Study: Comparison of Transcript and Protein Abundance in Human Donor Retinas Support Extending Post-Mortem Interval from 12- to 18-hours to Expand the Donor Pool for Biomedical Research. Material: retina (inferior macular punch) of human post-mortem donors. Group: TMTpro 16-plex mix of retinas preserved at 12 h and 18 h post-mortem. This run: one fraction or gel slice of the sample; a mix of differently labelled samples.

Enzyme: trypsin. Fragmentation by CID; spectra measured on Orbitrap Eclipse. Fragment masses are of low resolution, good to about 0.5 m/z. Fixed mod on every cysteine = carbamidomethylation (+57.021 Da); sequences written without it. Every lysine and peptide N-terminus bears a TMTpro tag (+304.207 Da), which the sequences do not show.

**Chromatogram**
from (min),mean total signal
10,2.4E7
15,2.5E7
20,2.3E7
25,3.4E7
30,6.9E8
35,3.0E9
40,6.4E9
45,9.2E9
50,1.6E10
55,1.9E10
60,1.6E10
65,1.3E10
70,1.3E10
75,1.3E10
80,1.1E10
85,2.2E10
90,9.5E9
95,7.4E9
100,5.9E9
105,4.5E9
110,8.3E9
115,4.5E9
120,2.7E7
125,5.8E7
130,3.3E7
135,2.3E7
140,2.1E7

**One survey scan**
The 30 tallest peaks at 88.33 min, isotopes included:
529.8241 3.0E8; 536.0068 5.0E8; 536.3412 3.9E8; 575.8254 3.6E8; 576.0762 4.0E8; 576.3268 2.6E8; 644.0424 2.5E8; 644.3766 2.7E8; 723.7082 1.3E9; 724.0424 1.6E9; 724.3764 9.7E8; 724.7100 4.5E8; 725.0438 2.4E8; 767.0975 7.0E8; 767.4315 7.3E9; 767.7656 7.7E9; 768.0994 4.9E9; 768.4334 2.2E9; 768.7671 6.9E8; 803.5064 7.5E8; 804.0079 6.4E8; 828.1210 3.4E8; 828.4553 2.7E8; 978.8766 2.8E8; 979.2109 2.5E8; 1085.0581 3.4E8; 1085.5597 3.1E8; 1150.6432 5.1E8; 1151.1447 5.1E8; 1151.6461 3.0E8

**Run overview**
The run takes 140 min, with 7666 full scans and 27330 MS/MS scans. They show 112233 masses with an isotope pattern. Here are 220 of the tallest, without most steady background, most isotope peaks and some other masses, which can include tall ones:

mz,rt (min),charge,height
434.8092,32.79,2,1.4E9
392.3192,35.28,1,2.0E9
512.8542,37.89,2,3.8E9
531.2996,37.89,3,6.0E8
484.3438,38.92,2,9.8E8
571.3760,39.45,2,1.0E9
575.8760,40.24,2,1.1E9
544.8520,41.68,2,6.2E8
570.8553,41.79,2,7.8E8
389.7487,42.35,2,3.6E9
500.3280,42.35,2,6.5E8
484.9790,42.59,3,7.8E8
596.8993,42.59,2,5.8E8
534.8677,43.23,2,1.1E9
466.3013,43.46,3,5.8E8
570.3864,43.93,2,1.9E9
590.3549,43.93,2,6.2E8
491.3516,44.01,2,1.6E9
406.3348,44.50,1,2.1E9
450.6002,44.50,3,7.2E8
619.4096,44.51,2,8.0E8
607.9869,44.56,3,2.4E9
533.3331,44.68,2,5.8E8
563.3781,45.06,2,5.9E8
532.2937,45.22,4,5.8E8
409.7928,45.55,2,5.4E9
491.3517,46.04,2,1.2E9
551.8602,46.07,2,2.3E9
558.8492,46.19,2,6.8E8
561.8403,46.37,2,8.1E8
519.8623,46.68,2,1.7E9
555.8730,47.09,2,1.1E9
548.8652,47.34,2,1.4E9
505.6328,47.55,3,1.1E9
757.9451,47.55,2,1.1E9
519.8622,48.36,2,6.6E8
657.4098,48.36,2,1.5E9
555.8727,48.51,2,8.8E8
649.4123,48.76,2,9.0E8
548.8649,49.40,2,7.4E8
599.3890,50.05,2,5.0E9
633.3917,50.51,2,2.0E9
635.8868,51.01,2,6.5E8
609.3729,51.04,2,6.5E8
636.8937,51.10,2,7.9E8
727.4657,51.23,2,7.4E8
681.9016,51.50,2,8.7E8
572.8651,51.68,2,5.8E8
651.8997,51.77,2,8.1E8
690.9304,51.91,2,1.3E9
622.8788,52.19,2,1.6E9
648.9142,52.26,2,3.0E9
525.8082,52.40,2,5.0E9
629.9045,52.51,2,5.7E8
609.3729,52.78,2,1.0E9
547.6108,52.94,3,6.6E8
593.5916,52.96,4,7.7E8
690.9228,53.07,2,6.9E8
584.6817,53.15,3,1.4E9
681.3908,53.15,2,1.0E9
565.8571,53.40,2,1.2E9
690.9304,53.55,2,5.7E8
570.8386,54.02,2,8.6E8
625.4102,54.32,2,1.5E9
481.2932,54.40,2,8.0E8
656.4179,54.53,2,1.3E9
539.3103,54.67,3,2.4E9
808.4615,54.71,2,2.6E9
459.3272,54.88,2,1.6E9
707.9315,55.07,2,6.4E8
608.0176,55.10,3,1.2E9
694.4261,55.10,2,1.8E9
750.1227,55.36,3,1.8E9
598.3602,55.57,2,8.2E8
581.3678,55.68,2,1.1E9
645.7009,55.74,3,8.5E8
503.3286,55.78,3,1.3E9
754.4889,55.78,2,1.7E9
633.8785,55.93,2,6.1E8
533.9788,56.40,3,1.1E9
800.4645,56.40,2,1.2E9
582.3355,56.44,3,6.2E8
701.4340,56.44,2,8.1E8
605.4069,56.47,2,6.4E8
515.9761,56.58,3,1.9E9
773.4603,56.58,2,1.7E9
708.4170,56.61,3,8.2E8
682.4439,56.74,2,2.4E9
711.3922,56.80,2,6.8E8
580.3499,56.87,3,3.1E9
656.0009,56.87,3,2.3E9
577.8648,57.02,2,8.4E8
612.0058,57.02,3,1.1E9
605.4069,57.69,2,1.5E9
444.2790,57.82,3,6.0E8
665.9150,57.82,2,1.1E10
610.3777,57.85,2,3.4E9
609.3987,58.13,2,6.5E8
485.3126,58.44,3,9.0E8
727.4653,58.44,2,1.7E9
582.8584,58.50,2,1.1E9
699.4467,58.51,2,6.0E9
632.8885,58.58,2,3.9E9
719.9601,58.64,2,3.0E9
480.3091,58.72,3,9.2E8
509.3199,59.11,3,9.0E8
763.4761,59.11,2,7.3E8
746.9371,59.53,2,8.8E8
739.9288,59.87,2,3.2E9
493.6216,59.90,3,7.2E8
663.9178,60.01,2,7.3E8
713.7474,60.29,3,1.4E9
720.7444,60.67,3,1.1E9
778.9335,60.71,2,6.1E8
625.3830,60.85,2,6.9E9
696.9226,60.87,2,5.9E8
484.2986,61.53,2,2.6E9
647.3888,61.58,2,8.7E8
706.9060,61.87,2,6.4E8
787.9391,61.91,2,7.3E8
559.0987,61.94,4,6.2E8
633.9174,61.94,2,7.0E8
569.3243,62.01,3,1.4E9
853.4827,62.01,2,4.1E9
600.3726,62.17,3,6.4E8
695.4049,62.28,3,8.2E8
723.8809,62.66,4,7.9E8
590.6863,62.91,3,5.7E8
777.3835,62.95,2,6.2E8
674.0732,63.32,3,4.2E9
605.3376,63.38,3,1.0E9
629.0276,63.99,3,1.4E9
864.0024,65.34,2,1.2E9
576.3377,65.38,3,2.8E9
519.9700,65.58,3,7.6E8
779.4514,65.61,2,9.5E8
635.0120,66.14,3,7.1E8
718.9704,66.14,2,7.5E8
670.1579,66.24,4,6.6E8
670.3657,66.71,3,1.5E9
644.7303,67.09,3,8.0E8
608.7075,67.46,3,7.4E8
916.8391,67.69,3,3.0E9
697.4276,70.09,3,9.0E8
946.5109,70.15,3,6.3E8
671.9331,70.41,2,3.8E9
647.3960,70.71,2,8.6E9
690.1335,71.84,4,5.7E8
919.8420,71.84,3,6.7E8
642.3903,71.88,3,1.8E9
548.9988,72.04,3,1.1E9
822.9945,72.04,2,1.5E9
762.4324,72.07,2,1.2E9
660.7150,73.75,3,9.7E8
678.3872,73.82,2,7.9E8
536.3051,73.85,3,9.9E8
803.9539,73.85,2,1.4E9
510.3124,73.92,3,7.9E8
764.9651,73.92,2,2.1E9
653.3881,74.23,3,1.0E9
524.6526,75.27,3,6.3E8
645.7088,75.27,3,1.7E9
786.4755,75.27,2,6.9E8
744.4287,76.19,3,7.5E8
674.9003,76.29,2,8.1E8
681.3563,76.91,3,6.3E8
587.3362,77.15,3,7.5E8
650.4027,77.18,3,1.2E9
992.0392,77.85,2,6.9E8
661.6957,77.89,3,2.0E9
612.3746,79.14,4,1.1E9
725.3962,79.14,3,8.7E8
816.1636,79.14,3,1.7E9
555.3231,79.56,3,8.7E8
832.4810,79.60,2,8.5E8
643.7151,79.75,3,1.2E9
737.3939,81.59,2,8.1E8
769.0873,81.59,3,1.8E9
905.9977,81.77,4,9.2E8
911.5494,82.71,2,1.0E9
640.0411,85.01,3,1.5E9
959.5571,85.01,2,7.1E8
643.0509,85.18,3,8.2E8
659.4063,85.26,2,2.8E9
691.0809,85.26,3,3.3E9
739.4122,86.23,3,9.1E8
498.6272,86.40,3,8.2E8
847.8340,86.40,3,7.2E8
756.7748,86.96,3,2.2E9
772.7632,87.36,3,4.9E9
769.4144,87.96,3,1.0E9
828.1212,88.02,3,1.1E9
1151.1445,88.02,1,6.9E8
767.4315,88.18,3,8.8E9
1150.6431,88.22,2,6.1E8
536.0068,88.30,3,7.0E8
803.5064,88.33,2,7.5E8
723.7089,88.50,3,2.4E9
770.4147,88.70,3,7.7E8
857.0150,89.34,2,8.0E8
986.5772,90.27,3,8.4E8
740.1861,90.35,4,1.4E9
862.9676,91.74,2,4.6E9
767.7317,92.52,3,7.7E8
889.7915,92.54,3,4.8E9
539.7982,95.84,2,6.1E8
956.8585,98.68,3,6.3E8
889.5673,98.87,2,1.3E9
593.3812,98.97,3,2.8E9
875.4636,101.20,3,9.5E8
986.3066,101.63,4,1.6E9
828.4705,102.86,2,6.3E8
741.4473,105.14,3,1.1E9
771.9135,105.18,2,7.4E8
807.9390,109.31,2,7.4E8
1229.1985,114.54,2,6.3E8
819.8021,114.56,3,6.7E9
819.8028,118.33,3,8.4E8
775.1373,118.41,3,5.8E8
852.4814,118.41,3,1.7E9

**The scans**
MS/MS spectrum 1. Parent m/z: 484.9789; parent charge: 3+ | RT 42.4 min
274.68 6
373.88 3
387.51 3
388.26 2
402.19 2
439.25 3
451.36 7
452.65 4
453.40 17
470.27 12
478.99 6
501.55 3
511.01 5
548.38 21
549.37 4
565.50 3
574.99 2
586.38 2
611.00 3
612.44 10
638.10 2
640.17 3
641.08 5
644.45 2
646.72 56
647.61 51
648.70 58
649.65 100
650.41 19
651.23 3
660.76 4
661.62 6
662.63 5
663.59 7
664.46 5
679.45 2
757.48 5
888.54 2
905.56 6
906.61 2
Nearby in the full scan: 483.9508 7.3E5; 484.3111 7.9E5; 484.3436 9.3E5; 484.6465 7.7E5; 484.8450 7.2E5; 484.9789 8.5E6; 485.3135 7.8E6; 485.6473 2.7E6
Fragment ions:
- 451.36: y1
- 548.38: y2
- 679.45: y3
- 905.56: b5
- 453.40: b5(2+)
- 644.45: b3-NH3
- 549.37: y2 isotope
- 906.61: b5 isotope
Possible sequences:
1) RVTIMPK [95%]

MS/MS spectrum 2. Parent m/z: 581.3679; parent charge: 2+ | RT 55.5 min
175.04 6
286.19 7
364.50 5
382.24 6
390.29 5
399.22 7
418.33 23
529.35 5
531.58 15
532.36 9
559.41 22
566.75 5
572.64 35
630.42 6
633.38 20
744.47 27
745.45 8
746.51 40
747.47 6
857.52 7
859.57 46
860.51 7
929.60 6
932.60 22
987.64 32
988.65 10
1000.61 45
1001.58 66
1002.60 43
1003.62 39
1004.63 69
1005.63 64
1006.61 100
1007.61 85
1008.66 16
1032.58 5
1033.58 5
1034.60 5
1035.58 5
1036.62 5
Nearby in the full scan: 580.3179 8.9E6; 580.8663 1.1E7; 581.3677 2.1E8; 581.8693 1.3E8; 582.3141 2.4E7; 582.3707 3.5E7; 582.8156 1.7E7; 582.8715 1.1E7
Fragment ions:
- 175.04: y1
- 529.35: y4
- 630.42: y5
- 744.47: y6
- 418.33: b1
- 532.36: b2
- 633.38: b3
- 746.51: b4
- 859.57: b5
- 987.64: b6
- 286.19: y2-NH3
- 399.22: y3-NH3
- 390.29: a1
- 572.64: precursor-H2O(2+)
- 745.45: y6 isotope
- 747.47: b4 isotope
- 860.51: b5 isotope
- 988.65: b6 isotope
Possible sequences:
1) LNTLLQR [95%]

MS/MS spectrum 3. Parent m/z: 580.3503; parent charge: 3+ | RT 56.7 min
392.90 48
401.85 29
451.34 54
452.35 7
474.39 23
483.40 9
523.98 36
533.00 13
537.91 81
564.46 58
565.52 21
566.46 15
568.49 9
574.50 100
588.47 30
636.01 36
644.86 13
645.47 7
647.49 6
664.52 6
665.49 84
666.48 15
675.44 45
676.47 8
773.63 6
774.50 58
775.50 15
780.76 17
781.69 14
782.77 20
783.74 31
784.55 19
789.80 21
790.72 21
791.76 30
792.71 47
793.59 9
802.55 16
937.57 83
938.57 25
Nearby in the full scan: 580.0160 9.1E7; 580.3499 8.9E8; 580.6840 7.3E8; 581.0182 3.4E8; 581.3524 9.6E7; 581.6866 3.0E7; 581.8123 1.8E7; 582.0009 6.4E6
Fragment ions:
- 451.34: y1
- 564.46: y2
- 665.49: y3
- 802.55: y4
- 401.85: y4(2+)
- 483.40: y5(2+)
- 533.00: y6(2+)
- 675.44: b4
- 774.50: b5
- 937.57: b6
- 537.91: b7(2+)
- 588.47: b8(2+)
- 644.86: b9(2+)
- 474.39: y5-H2O(2+)
- 636.01: b9-H2O(2+)
- 574.50: precursor-H2O(3+)
- 452.35: y1 isotope
- 565.52: y2 isotope
- 666.48: y3 isotope
- 676.47: b4 isotope
- 775.50: b5 isotope
- 938.57: b6 isotope
Possible sequences:
1) LGAEVYHTLK [99%]

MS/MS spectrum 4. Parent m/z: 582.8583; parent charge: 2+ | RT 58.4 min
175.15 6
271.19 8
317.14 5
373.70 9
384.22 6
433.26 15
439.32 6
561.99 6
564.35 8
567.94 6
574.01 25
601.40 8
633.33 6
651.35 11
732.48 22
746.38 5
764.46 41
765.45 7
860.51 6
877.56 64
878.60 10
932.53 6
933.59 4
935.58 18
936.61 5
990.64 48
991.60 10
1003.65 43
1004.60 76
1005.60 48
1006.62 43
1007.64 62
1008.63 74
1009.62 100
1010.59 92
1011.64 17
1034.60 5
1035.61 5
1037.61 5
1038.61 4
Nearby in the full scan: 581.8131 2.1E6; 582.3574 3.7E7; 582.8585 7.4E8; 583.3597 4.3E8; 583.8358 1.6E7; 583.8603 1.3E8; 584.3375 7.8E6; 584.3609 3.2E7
Fragment ions:
- 175.15: y1
- 601.40: y5
- 732.48: y6
- 433.26: b1
- 564.35: b2
- 651.35: b3
- 764.46: b4
- 877.56: b5
- 990.64: b6
- 271.19: y2-NH3
- 384.22: y3-NH3
- 633.33: b3-H2O
- 746.38: b4-H2O
- 860.51: b5-NH3
- 574.01: precursor-H2O(2+)
- 765.45: b4 isotope
- 878.60: b5 isotope
- 991.60: b6 isotope
Possible sequences:
1) QMSLLLR [99%]

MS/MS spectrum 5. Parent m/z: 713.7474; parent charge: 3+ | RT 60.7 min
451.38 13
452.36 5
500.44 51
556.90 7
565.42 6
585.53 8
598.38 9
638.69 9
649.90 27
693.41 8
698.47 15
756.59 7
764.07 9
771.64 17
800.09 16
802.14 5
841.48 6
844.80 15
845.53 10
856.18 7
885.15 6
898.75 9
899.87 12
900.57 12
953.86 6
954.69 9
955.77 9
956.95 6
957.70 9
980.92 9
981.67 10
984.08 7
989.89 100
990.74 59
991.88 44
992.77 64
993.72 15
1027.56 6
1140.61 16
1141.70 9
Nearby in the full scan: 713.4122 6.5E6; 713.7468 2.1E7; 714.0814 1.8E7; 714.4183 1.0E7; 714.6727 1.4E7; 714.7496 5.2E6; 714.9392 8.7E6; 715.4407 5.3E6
Fragment ions:
- 451.38: y1
- 598.38: y2
- 841.48: y4
- 1027.56: y6
- 1140.61: y7
- 500.44: b3(2+)
- 556.90: b4(2+)
- 585.53: b5(2+)
- 649.90: b6(2+)
- 771.64: b8(2+)
- 981.67: b3-H2O
- 844.80: y9(2+) or b9(2+)
- 1141.70: y7 isotope
Possible sequences:
1) FKDLGEENFK [99%]

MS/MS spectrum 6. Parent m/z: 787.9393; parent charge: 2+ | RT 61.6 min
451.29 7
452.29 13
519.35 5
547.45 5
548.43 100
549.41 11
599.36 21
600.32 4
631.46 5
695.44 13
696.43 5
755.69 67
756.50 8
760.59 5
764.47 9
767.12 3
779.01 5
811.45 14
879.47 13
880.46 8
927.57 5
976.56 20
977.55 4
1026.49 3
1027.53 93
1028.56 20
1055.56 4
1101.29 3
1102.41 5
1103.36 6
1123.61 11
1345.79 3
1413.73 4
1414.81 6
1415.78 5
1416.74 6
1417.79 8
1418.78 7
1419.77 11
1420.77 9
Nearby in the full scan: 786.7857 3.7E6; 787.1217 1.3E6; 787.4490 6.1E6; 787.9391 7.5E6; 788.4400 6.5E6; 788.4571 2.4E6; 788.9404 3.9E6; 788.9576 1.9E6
Fragment ions:
- 451.29: y1
- 548.43: y2
- 764.47: y4
- 879.47: y5
- 976.56: y6
- 1123.61: y7
- 452.29: b1
- 599.36: b2
- 696.43: b3
- 811.45: b4
- 1027.53: b6
- 779.01: precursor-H2O(2+)
- 549.41: y2 isotope
- 600.32: b2 isotope
- 880.46: y5 isotope
- 977.55: y6 isotope
- 1028.56: b6 isotope
Possible sequences:
1) FFPDTDPK [99%]

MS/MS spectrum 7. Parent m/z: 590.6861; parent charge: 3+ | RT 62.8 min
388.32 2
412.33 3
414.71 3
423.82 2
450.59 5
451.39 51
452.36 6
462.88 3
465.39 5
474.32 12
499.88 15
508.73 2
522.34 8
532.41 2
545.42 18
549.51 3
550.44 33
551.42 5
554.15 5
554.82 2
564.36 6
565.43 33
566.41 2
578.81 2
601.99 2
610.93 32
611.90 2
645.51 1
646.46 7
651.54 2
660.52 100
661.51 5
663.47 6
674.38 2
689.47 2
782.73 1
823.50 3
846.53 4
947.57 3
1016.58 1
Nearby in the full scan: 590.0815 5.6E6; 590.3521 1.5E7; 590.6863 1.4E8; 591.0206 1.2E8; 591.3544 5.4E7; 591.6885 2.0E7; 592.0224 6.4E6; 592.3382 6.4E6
Fragment ions:
- 451.39: y1
- 550.44: y2
- 663.47: y3
- 823.50: y4
- 412.33: y4(2+)
- 462.88: y5(2+)
- 846.53: b5
- 423.82: b5(2+)
- 947.57: b6
- 474.32: b6(2+)
- 610.93: b8(2+)
- 660.52: b9(2+)
- 465.39: b6-H2O(2+)
- 545.42: b7-H2O(2+)
- 601.99: b8-H2O(2+)
- 651.54: b9-H2O(2+)
- 452.36: y1 isotope
- 551.42: y2 isotope
Possible sequences:
1) NQVSLTCLVK [99%]

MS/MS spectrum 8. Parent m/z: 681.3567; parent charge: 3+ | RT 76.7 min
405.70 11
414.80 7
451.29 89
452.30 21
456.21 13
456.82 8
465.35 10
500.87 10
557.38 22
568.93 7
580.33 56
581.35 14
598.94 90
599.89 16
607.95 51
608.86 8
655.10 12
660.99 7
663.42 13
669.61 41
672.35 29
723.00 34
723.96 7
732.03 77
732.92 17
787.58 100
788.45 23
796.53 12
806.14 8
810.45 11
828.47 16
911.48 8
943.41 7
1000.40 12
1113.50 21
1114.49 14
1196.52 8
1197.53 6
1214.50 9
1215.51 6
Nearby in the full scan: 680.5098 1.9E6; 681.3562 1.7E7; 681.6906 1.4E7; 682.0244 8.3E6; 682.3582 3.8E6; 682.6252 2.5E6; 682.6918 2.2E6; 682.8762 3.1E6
Fragment ions:
- 451.29: y1
- 580.33: y2
- 828.47: y4
- 414.80: y4(2+)
- 465.35: y5(2+)
- 943.41: b4
- 1000.40: b5
- 500.87: b5(2+)
- 1113.50: b6
- 557.38: b6(2+)
- 1214.50: b7
- 607.95: b7(2+)
- 732.03: b9(2+)
- 796.53: b10(2+)
- 663.42: y3-H2O
- 810.45: y4-H2O
- 911.48: y5-H2O
- 456.21: y5-H2O(2+)
- 1196.52: b7-H2O
- 598.94: b7-H2O(2+)
- 672.35: b8-H2O(2+)
- 723.00: b9-H2O(2+)
- 787.58: b10-H2O(2+)
- 452.30: y1 isotope
- 581.35: y2 isotope
- 1114.49: b6 isotope
- 1197.53: b7-H2O isotope
- 1215.51: b7 isotope
Possible sequences:
1) WCEYGLTFTEK [99%]

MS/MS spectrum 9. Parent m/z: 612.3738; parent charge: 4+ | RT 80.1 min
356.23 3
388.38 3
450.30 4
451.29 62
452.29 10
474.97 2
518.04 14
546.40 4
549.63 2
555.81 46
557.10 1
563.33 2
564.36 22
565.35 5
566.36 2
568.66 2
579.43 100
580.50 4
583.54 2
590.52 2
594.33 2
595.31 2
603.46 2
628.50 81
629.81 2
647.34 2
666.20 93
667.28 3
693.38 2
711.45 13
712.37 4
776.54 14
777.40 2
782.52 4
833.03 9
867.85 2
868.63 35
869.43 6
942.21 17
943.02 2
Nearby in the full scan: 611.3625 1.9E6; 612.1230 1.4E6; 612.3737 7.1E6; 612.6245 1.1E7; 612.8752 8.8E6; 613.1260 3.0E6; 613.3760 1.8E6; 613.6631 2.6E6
Fragment ions:
- 451.29: y1
- 564.36: y2
- 711.45: y3
- 356.23: y3(2+)
- 782.52: y4
- 776.54: b8(2+)
- 833.03: b9(2+)
- 868.63: b10(2+)
- 942.21: b11(2+)
- 546.40: y2-H2O
- 693.38: y3-H2O
- 452.29: y1 isotope
- 565.35: y2 isotope
- 712.37: y3 isotope
Possible sequences:
1) KVESLQEEIAFLK [99%]

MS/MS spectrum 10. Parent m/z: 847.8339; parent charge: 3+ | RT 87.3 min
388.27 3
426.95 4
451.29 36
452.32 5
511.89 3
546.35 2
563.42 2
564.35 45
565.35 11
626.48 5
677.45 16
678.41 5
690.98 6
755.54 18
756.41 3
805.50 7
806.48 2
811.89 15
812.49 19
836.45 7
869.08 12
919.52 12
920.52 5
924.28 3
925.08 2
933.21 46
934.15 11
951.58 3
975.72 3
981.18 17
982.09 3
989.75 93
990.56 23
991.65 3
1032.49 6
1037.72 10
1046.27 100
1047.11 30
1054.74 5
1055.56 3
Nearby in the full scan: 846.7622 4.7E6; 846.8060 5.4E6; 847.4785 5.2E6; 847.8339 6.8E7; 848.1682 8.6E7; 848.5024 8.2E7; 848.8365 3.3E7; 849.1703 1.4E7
Fragment ions:
- 451.29: y1
- 564.35: y2
- 677.45: y3
- 805.50: y4
- 919.52: y5
- 1032.49: y6
- 951.58: b6
- 511.89: b7(2+)
- 626.48: b9(2+)
- 690.98: b10(2+)
- 755.54: b11(2+)
- 811.89: b12(2+)
- 869.08: b13(2+)
- 933.21: b14(2+)
- 989.75: b15(2+)
- 1046.27: b16(2+)
- 546.35: y2-H2O
- 836.45: y12-H2O(2+)
- 452.32: y1 isotope
- 565.35: y2 isotope
- 678.41: y3 isotope
- 806.48: y4 isotope
- 920.52: y5 isotope
Possible sequences:
1) HILLAVANDEELNQLLK [99%]

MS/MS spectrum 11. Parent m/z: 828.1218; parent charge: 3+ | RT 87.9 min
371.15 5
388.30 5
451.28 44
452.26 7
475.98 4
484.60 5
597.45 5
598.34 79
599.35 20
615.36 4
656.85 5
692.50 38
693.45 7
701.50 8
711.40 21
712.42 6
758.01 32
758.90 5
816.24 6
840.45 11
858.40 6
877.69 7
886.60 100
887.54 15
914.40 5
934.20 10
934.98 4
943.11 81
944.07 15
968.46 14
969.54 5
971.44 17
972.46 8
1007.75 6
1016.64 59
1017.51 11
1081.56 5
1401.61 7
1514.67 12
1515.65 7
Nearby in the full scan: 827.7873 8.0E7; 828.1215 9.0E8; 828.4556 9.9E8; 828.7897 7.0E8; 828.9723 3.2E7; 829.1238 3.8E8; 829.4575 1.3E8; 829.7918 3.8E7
Fragment ions:
- 451.28: y1
- 598.34: y2
- 711.40: y3
- 840.45: y4
- 968.46: y5
- 1081.56: y6
- 858.40: b5
- 971.44: b6
- 615.36: b9(2+)
- 1401.61: b11
- 701.50: b11(2+)
- 1514.67: b12
- 758.01: b12(2+)
- 943.11: b15(2+)
- 1016.64: b16(2+)
- 656.85: b10-H2O(2+)
- 692.50: b11-H2O(2+)
- 934.20: b15-H2O(2+)
- 886.60: y13(2+) or b14(2+)
- 452.26: y1 isotope
- 599.35: y2 isotope
- 712.42: y3 isotope
- 969.54: y5 isotope
- 972.46: b6 isotope
- 1515.65: b12 isotope
Possible sequences:
1) MSSTFIGNSTAIQELFK [40%]
2) M(+15.99)SATFIGNSTAIQELFK [40%]
3) M(+15.99)ASTFIGNSTAIQELFK [10%]

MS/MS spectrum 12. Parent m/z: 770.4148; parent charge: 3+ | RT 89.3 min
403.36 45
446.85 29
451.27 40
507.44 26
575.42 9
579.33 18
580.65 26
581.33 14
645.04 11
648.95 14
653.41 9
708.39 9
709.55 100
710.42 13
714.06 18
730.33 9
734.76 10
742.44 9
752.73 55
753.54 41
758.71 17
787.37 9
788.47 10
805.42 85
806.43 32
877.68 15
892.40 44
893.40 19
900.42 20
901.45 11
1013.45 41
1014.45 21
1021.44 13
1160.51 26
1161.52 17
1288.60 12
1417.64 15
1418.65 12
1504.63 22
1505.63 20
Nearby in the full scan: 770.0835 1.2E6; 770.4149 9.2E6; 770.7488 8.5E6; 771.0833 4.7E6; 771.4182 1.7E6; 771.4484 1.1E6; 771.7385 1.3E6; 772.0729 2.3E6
Fragment ions:
- 451.27: y1
- 579.33: y2
- 708.39: y3
- 805.42: y4
- 403.36: y4(2+)
- 892.40: y5
- 446.85: y5(2+)
- 1021.44: y6
- 575.42: y7(2+)
- 648.95: y8(2+)
- 730.33: b3
- 900.42: b5
- 1013.45: b6
- 507.44: b6(2+)
- 1160.51: b7
- 580.65: b7(2+)
- 1288.60: b8
- 645.04: b8(2+)
- 1417.64: b9
- 709.55: b9(2+)
- 1504.63: b10
- 752.73: b10(2+)
- 787.37: b4 or y4-H2O
- 806.43: y4 isotope
- 893.40: y5 isotope
- 901.45: b5 isotope
- 1014.45: b6 isotope
- 1161.52: b7 isotope
- 1418.65: b9 isotope
- 1505.63: b10 isotope
Possible sequences:
1) DYFGLLFQESPEQK [99%]

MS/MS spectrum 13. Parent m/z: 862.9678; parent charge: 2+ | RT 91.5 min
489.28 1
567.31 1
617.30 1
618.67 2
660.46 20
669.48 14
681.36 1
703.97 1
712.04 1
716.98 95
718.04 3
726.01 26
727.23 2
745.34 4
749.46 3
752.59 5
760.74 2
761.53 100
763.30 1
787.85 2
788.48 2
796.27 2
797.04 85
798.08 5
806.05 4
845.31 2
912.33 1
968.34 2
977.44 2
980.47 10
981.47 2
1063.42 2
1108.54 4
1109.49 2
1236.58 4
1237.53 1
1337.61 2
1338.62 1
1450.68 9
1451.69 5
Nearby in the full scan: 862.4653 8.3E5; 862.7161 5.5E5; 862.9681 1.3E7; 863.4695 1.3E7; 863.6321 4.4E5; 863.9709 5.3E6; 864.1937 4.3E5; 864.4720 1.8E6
Fragment ions:
- 745.34: y7
- 567.31: b2
- 681.36: b3
- 980.47: b5
- 1108.54: b6
- 1236.58: b7
- 1337.61: b8
- 1450.68: b9
- 981.47: b5 isotope
- 1109.49: b6 isotope
- 1237.53: b7 isotope
- 1338.62: b8 isotope
- 1451.69: b9 isotope
Possible sequences:
1) YVNWIQQTIAAN [90%]

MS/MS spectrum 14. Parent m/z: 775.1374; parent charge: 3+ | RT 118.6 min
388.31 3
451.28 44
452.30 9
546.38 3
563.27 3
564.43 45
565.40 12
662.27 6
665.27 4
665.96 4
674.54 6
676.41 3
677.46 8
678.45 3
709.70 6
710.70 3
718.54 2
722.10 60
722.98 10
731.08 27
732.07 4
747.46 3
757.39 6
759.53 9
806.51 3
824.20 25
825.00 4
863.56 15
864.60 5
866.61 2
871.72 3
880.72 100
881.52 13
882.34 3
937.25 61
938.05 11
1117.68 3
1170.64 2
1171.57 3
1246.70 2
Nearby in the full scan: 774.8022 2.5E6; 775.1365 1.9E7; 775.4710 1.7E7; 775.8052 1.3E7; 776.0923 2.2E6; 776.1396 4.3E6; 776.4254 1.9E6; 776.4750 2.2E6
Fragment ions:
- 451.28: y1
- 564.43: y2
- 677.46: y3
- 806.51: y4
- 863.56: y5
- 1117.68: b8
- 1246.70: b9
- 674.54: b10(2+)
- 731.08: b11(2+)
- 759.53: b12(2+)
- 824.20: b13(2+)
- 880.72: b14(2+)
- 937.25: b15(2+)
- 546.38: y2-H2O
- 722.10: b11-H2O(2+)
- 452.30: y1 isotope
- 565.40: y2 isotope
- 678.45: y3 isotope
- 864.60: y5 isotope
Possible sequences:
1) ILSISADIETIGEILK [99%]

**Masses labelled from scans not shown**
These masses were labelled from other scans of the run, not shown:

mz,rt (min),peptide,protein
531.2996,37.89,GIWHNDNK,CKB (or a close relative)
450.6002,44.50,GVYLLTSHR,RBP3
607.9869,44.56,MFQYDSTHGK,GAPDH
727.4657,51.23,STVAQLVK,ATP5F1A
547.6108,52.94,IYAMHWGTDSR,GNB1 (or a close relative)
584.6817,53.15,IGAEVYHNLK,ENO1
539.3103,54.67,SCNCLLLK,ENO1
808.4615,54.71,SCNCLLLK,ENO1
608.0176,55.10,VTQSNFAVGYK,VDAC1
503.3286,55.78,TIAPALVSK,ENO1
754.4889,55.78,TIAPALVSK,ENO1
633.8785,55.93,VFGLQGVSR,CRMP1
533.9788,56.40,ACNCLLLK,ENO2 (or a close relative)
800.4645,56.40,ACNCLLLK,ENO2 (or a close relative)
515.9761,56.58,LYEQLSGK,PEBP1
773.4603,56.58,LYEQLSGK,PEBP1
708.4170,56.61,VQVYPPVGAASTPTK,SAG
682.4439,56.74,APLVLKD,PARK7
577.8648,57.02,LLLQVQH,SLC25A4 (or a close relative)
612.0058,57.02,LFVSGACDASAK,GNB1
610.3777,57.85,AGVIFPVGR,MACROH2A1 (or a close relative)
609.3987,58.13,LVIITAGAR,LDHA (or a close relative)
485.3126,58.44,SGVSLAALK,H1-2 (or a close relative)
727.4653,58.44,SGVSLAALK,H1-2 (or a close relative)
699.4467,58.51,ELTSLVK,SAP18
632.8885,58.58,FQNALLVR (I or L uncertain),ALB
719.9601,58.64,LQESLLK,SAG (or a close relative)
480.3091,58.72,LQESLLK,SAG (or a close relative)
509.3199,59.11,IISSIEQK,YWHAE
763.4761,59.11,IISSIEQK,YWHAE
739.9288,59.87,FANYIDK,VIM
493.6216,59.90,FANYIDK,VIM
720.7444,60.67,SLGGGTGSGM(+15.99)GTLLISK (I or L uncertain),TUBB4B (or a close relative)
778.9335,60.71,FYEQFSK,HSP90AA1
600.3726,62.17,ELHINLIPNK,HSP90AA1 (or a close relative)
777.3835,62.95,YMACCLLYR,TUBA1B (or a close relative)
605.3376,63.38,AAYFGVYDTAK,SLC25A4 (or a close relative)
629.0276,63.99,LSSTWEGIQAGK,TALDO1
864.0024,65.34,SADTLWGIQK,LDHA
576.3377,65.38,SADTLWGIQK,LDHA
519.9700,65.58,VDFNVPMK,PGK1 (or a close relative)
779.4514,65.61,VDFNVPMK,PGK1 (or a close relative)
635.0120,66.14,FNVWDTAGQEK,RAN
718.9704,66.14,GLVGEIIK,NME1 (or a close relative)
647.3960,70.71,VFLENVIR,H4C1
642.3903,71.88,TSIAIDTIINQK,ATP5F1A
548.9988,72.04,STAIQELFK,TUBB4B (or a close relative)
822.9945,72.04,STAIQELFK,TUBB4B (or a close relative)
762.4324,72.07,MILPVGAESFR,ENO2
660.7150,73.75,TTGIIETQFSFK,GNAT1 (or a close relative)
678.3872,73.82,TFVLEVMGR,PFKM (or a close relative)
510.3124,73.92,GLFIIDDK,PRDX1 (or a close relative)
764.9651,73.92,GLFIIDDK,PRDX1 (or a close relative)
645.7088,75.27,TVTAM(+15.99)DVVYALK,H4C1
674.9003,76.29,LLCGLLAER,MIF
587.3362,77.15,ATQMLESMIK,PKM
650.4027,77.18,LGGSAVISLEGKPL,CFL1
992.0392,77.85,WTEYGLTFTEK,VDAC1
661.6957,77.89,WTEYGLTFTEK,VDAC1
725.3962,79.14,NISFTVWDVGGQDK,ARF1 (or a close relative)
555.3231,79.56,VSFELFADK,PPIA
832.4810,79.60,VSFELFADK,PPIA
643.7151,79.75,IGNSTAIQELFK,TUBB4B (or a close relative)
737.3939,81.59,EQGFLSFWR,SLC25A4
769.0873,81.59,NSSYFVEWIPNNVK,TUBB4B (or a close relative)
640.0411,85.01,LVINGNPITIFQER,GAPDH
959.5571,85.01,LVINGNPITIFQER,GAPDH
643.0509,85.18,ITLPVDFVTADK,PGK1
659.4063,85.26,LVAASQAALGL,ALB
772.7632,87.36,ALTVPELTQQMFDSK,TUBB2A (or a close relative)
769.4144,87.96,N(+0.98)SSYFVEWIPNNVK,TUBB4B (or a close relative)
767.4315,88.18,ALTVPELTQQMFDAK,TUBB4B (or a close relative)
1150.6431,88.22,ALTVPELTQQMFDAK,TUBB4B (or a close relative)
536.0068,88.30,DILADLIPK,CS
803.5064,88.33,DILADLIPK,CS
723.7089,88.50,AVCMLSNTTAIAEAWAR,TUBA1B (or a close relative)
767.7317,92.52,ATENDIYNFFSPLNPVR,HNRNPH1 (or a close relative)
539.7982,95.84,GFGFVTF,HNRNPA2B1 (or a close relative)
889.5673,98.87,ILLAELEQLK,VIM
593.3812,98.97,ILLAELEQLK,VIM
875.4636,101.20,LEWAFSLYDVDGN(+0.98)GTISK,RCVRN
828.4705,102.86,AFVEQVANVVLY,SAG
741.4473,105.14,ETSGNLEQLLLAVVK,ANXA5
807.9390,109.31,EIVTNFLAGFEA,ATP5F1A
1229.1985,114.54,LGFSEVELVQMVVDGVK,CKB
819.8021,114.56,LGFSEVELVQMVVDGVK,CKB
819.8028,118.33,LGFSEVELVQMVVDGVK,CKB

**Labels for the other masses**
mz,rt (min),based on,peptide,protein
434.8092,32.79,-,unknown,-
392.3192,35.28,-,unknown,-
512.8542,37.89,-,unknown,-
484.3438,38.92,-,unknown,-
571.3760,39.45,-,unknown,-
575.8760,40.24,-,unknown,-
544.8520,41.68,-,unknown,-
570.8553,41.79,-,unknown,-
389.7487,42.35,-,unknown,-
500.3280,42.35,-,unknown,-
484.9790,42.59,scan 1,RVTIMPK,H3-3A (or a close relative)
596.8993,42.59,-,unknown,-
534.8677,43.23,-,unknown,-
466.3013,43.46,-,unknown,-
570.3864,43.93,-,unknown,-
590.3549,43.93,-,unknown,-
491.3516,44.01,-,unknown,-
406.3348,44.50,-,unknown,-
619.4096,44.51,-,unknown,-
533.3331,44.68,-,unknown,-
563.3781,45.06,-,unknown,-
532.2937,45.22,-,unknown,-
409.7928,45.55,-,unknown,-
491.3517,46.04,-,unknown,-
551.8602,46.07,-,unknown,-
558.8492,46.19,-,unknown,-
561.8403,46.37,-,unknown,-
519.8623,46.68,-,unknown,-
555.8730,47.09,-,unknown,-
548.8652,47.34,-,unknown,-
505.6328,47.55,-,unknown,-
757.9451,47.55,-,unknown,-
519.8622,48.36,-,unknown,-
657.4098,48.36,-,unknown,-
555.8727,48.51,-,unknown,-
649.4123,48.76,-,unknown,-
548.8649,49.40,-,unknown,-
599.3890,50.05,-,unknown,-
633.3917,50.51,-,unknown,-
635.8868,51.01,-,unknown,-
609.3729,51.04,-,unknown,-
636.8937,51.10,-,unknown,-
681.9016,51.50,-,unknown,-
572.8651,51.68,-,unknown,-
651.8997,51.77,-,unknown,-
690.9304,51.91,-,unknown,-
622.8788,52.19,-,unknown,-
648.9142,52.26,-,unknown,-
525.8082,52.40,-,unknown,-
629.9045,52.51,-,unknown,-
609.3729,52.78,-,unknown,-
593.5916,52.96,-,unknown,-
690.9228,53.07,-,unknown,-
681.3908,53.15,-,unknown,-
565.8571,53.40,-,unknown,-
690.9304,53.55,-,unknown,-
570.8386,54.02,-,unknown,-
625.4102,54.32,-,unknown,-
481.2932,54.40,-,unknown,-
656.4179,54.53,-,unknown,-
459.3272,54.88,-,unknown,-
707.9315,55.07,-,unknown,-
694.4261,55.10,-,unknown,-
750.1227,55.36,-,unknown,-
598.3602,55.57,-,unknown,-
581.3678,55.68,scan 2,LNTLLQR,HNRNPU (or a close relative)
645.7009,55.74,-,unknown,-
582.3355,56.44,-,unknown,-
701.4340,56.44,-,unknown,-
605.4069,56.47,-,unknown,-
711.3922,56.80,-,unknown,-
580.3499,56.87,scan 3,LGAEVYHTLK,ENO2
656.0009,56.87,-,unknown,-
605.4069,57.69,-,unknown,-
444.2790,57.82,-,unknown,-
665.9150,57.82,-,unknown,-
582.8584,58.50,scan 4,QMSLLLR,ATP5F1A
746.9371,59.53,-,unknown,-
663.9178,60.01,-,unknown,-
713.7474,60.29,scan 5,FKDLGEENFK,ALB
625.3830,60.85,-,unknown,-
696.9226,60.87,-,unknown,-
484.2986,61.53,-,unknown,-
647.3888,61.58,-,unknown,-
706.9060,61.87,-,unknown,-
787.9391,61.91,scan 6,FFPDTDPK,RCVRN
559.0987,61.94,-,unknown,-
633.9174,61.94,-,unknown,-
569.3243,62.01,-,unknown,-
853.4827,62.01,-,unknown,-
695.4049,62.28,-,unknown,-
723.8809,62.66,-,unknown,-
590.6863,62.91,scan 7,NQVSLTCLVK,Immunoglobulin gamma-1 heavy chain (P0DOX5) (or a close relative)
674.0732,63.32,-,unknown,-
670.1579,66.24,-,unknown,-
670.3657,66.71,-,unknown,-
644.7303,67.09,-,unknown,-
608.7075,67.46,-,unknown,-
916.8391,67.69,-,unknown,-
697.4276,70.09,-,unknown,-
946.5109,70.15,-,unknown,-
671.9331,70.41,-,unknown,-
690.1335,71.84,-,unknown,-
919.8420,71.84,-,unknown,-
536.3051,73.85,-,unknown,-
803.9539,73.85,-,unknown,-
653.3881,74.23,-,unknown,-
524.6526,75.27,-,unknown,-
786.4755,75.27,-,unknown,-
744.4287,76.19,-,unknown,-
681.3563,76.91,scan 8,WCEYGLTFTEK,VDAC2
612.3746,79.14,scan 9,KVESLQEEIAFLK,VIM
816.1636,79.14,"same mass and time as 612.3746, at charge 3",KVESLQEEIAFLK,VIM
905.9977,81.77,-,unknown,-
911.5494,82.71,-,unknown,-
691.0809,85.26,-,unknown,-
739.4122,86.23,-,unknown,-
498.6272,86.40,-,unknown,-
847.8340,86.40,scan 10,HILLAVANDEELNQLLK,MACROH2A1 (or a close relative)
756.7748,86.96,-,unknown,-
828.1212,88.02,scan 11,MSSTFIGNSTAIQELFK (only a guess),"TUBB3, if the peptide is right"
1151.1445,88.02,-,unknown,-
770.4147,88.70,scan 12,DYFGLLFQESPEQK,EPB41L2
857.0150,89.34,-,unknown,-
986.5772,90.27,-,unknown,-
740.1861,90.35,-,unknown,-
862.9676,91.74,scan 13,YVNWIQQTIAAN,"Trypsin (P00761) of Sus scrofa, a contaminant"
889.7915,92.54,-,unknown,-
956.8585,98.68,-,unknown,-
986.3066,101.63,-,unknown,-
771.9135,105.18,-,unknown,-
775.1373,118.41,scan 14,ILSISADIETIGEILK,HNRNPK
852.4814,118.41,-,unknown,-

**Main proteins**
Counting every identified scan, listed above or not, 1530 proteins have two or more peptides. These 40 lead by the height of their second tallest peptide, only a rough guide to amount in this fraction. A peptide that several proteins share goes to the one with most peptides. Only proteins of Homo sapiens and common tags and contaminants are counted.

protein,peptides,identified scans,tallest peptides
"Albumin (ALB, P02768)",23,26,3.9E9 2.8E9 1.4E9
"Vimentin (VIM, P08670)",12,26,3.2E9 2.8E9 1.1E9
"Glyceraldehyde-3-phosphate dehydrogenase (GAPDH, P04406)",23,70,1.1E10 2.4E9 1.5E9
"Tubulin beta-4B chain (TUBB4B, P68371) (or a close relative)",24,60,5.0E9 1.8E9 1.5E9
"Alpha-enolase (ENO1, P06733)",27,77,2.6E9 1.7E9 1.4E9
"Histone H4 (H4C1, P62805)",7,16,8.6E9 1.7E9 4.5E7
"Transaldolase (TALDO1, P37837)",10,15,4.9E9 1.4E9 4.5E8
"Gamma-enolase (ENO2, P09104)",14,38,3.1E9 1.2E9 1.2E9
"Non-selective voltage-gated ion channel VDAC1 (VDAC1, P21796)",10,19,2.0E9 1.2E9 2.0E8
"Guanine nucleotide-binding protein G(I)/G(S)/G(T) subunit beta-1 (GNB1, P62873)",16,32,2.2E9 1.1E9 6.6E8
"ATP synthase F(1) complex subunit alpha, mitochondrial (ATP5F1A, P25705)",8,23,1.8E9 1.1E9 7.4E8
"14-3-3 protein epsilon (YWHAE, P62258)",7,13,7.6E9 9.0E8 3.8E7
"Tubulin alpha-1B chain (TUBA1B, P68363) (or a close relative)",23,75,2.4E9 8.6E8 6.2E8
"ADP/ATP translocase 1 (SLC25A4, P12235)",9,14,1.0E9 8.4E8 8.1E8
"S-arrestin (SAG, P10523)",20,40,3.0E9 8.2E8 6.3E8
"Phosphoglycerate kinase 1 (PGK1, P00558)",16,24,9.5E8 8.2E8 1.9E8
"Pyruvate kinase PKM (PKM, P14618)",13,49,5.5E9 7.5E8 5.7E8
"Recoverin (RCVRN, P35243)",8,22,9.5E8 7.3E8 5.3E8
"Core histone macro-H2A.1 (MACROH2A1, O75367)",11,27,3.4E9 7.2E8 5.6E8
"GTP-binding nuclear protein Ran (RAN, P62826)",6,6,7.1E8 6.9E8 1.9E8
"L-lactate dehydrogenase A chain (LDHA, P00338)",11,15,2.8E9 6.5E8 4.8E8
"Heat shock protein HSP 90-alpha (HSP90AA1, P07900)",16,26,6.4E8 6.1E8 4.2E8
"Creatine kinase B-type (CKB, P12277)",18,52,6.7E9 6.0E8 6.0E8
"Band 4.1-like protein 2 (EPB41L2, O43491)",10,11,7.7E8 5.9E8 5.0E8
"Heterogeneous nuclear ribonucleoprotein K (HNRNPK, P61978)",5,12,1.0E9 5.8E8 2.0E7
"ATP-dependent 6-phosphofructokinase, muscle type (PFKM, P08237)",19,32,7.9E8 5.5E8 4.9E8
"Solute carrier family 25 member 3 (SLC25A3, Q00325)",4,4,1.0E9 5.5E8 2.7E8
"Phosphatidylethanolamine-binding protein 1 (PEBP1, P30086)",6,8,1.9E9 5.4E8 1.4E7
"Fructose-bisphosphate aldolase C (ALDOC, P09972)",7,9,7.9E8 4.9E8 1.8E8
"Triosephosphate isomerase (TPI1, P60174)",14,21,4.8E8 4.3E8 1.6E8
"ATP synthase F(1) complex subunit beta, mitochondrial (ATP5F1B, P06576)",11,15,4.1E8 4.0E8 6.5E7
"Citrate synthase, mitochondrial (CS, O75390)",7,9,7.5E8 4.0E8 7.7E7
Immunoglobulin gamma-1 heavy chain (P0DOX5) (or a close relative),4,6,5.7E8 4.0E8 9.2E7
"Glycogen phosphorylase, liver form (PYGL, P06737)",20,34,4.3E8 3.8E8 2.9E8
"10 kDa heat shock protein, mitochondrial (HSPE1, P61604)",4,4,4.3E8 3.8E8 5.3E7
"Peripherin-2 (PRPH2, P23942)",5,5,8.0E8 3.7E8 1.0E8
"Guanine nucleotide-binding protein G(t) subunit alpha-1 (GNAT1, P11488)",4,16,9.7E8 3.6E8 5.6E6
"Clathrin heavy chain 1 (CLTC, Q00610)",23,33,5.6E8 3.5E8 2.3E8
"X-ray repair cross-complementing protein 6 (XRCC6, P12956)",8,12,4.6E8 3.5E8 3.0E8
"Nucleolin (NCL, P19338)",12,12,3.9E8 3.4E8 3.1E8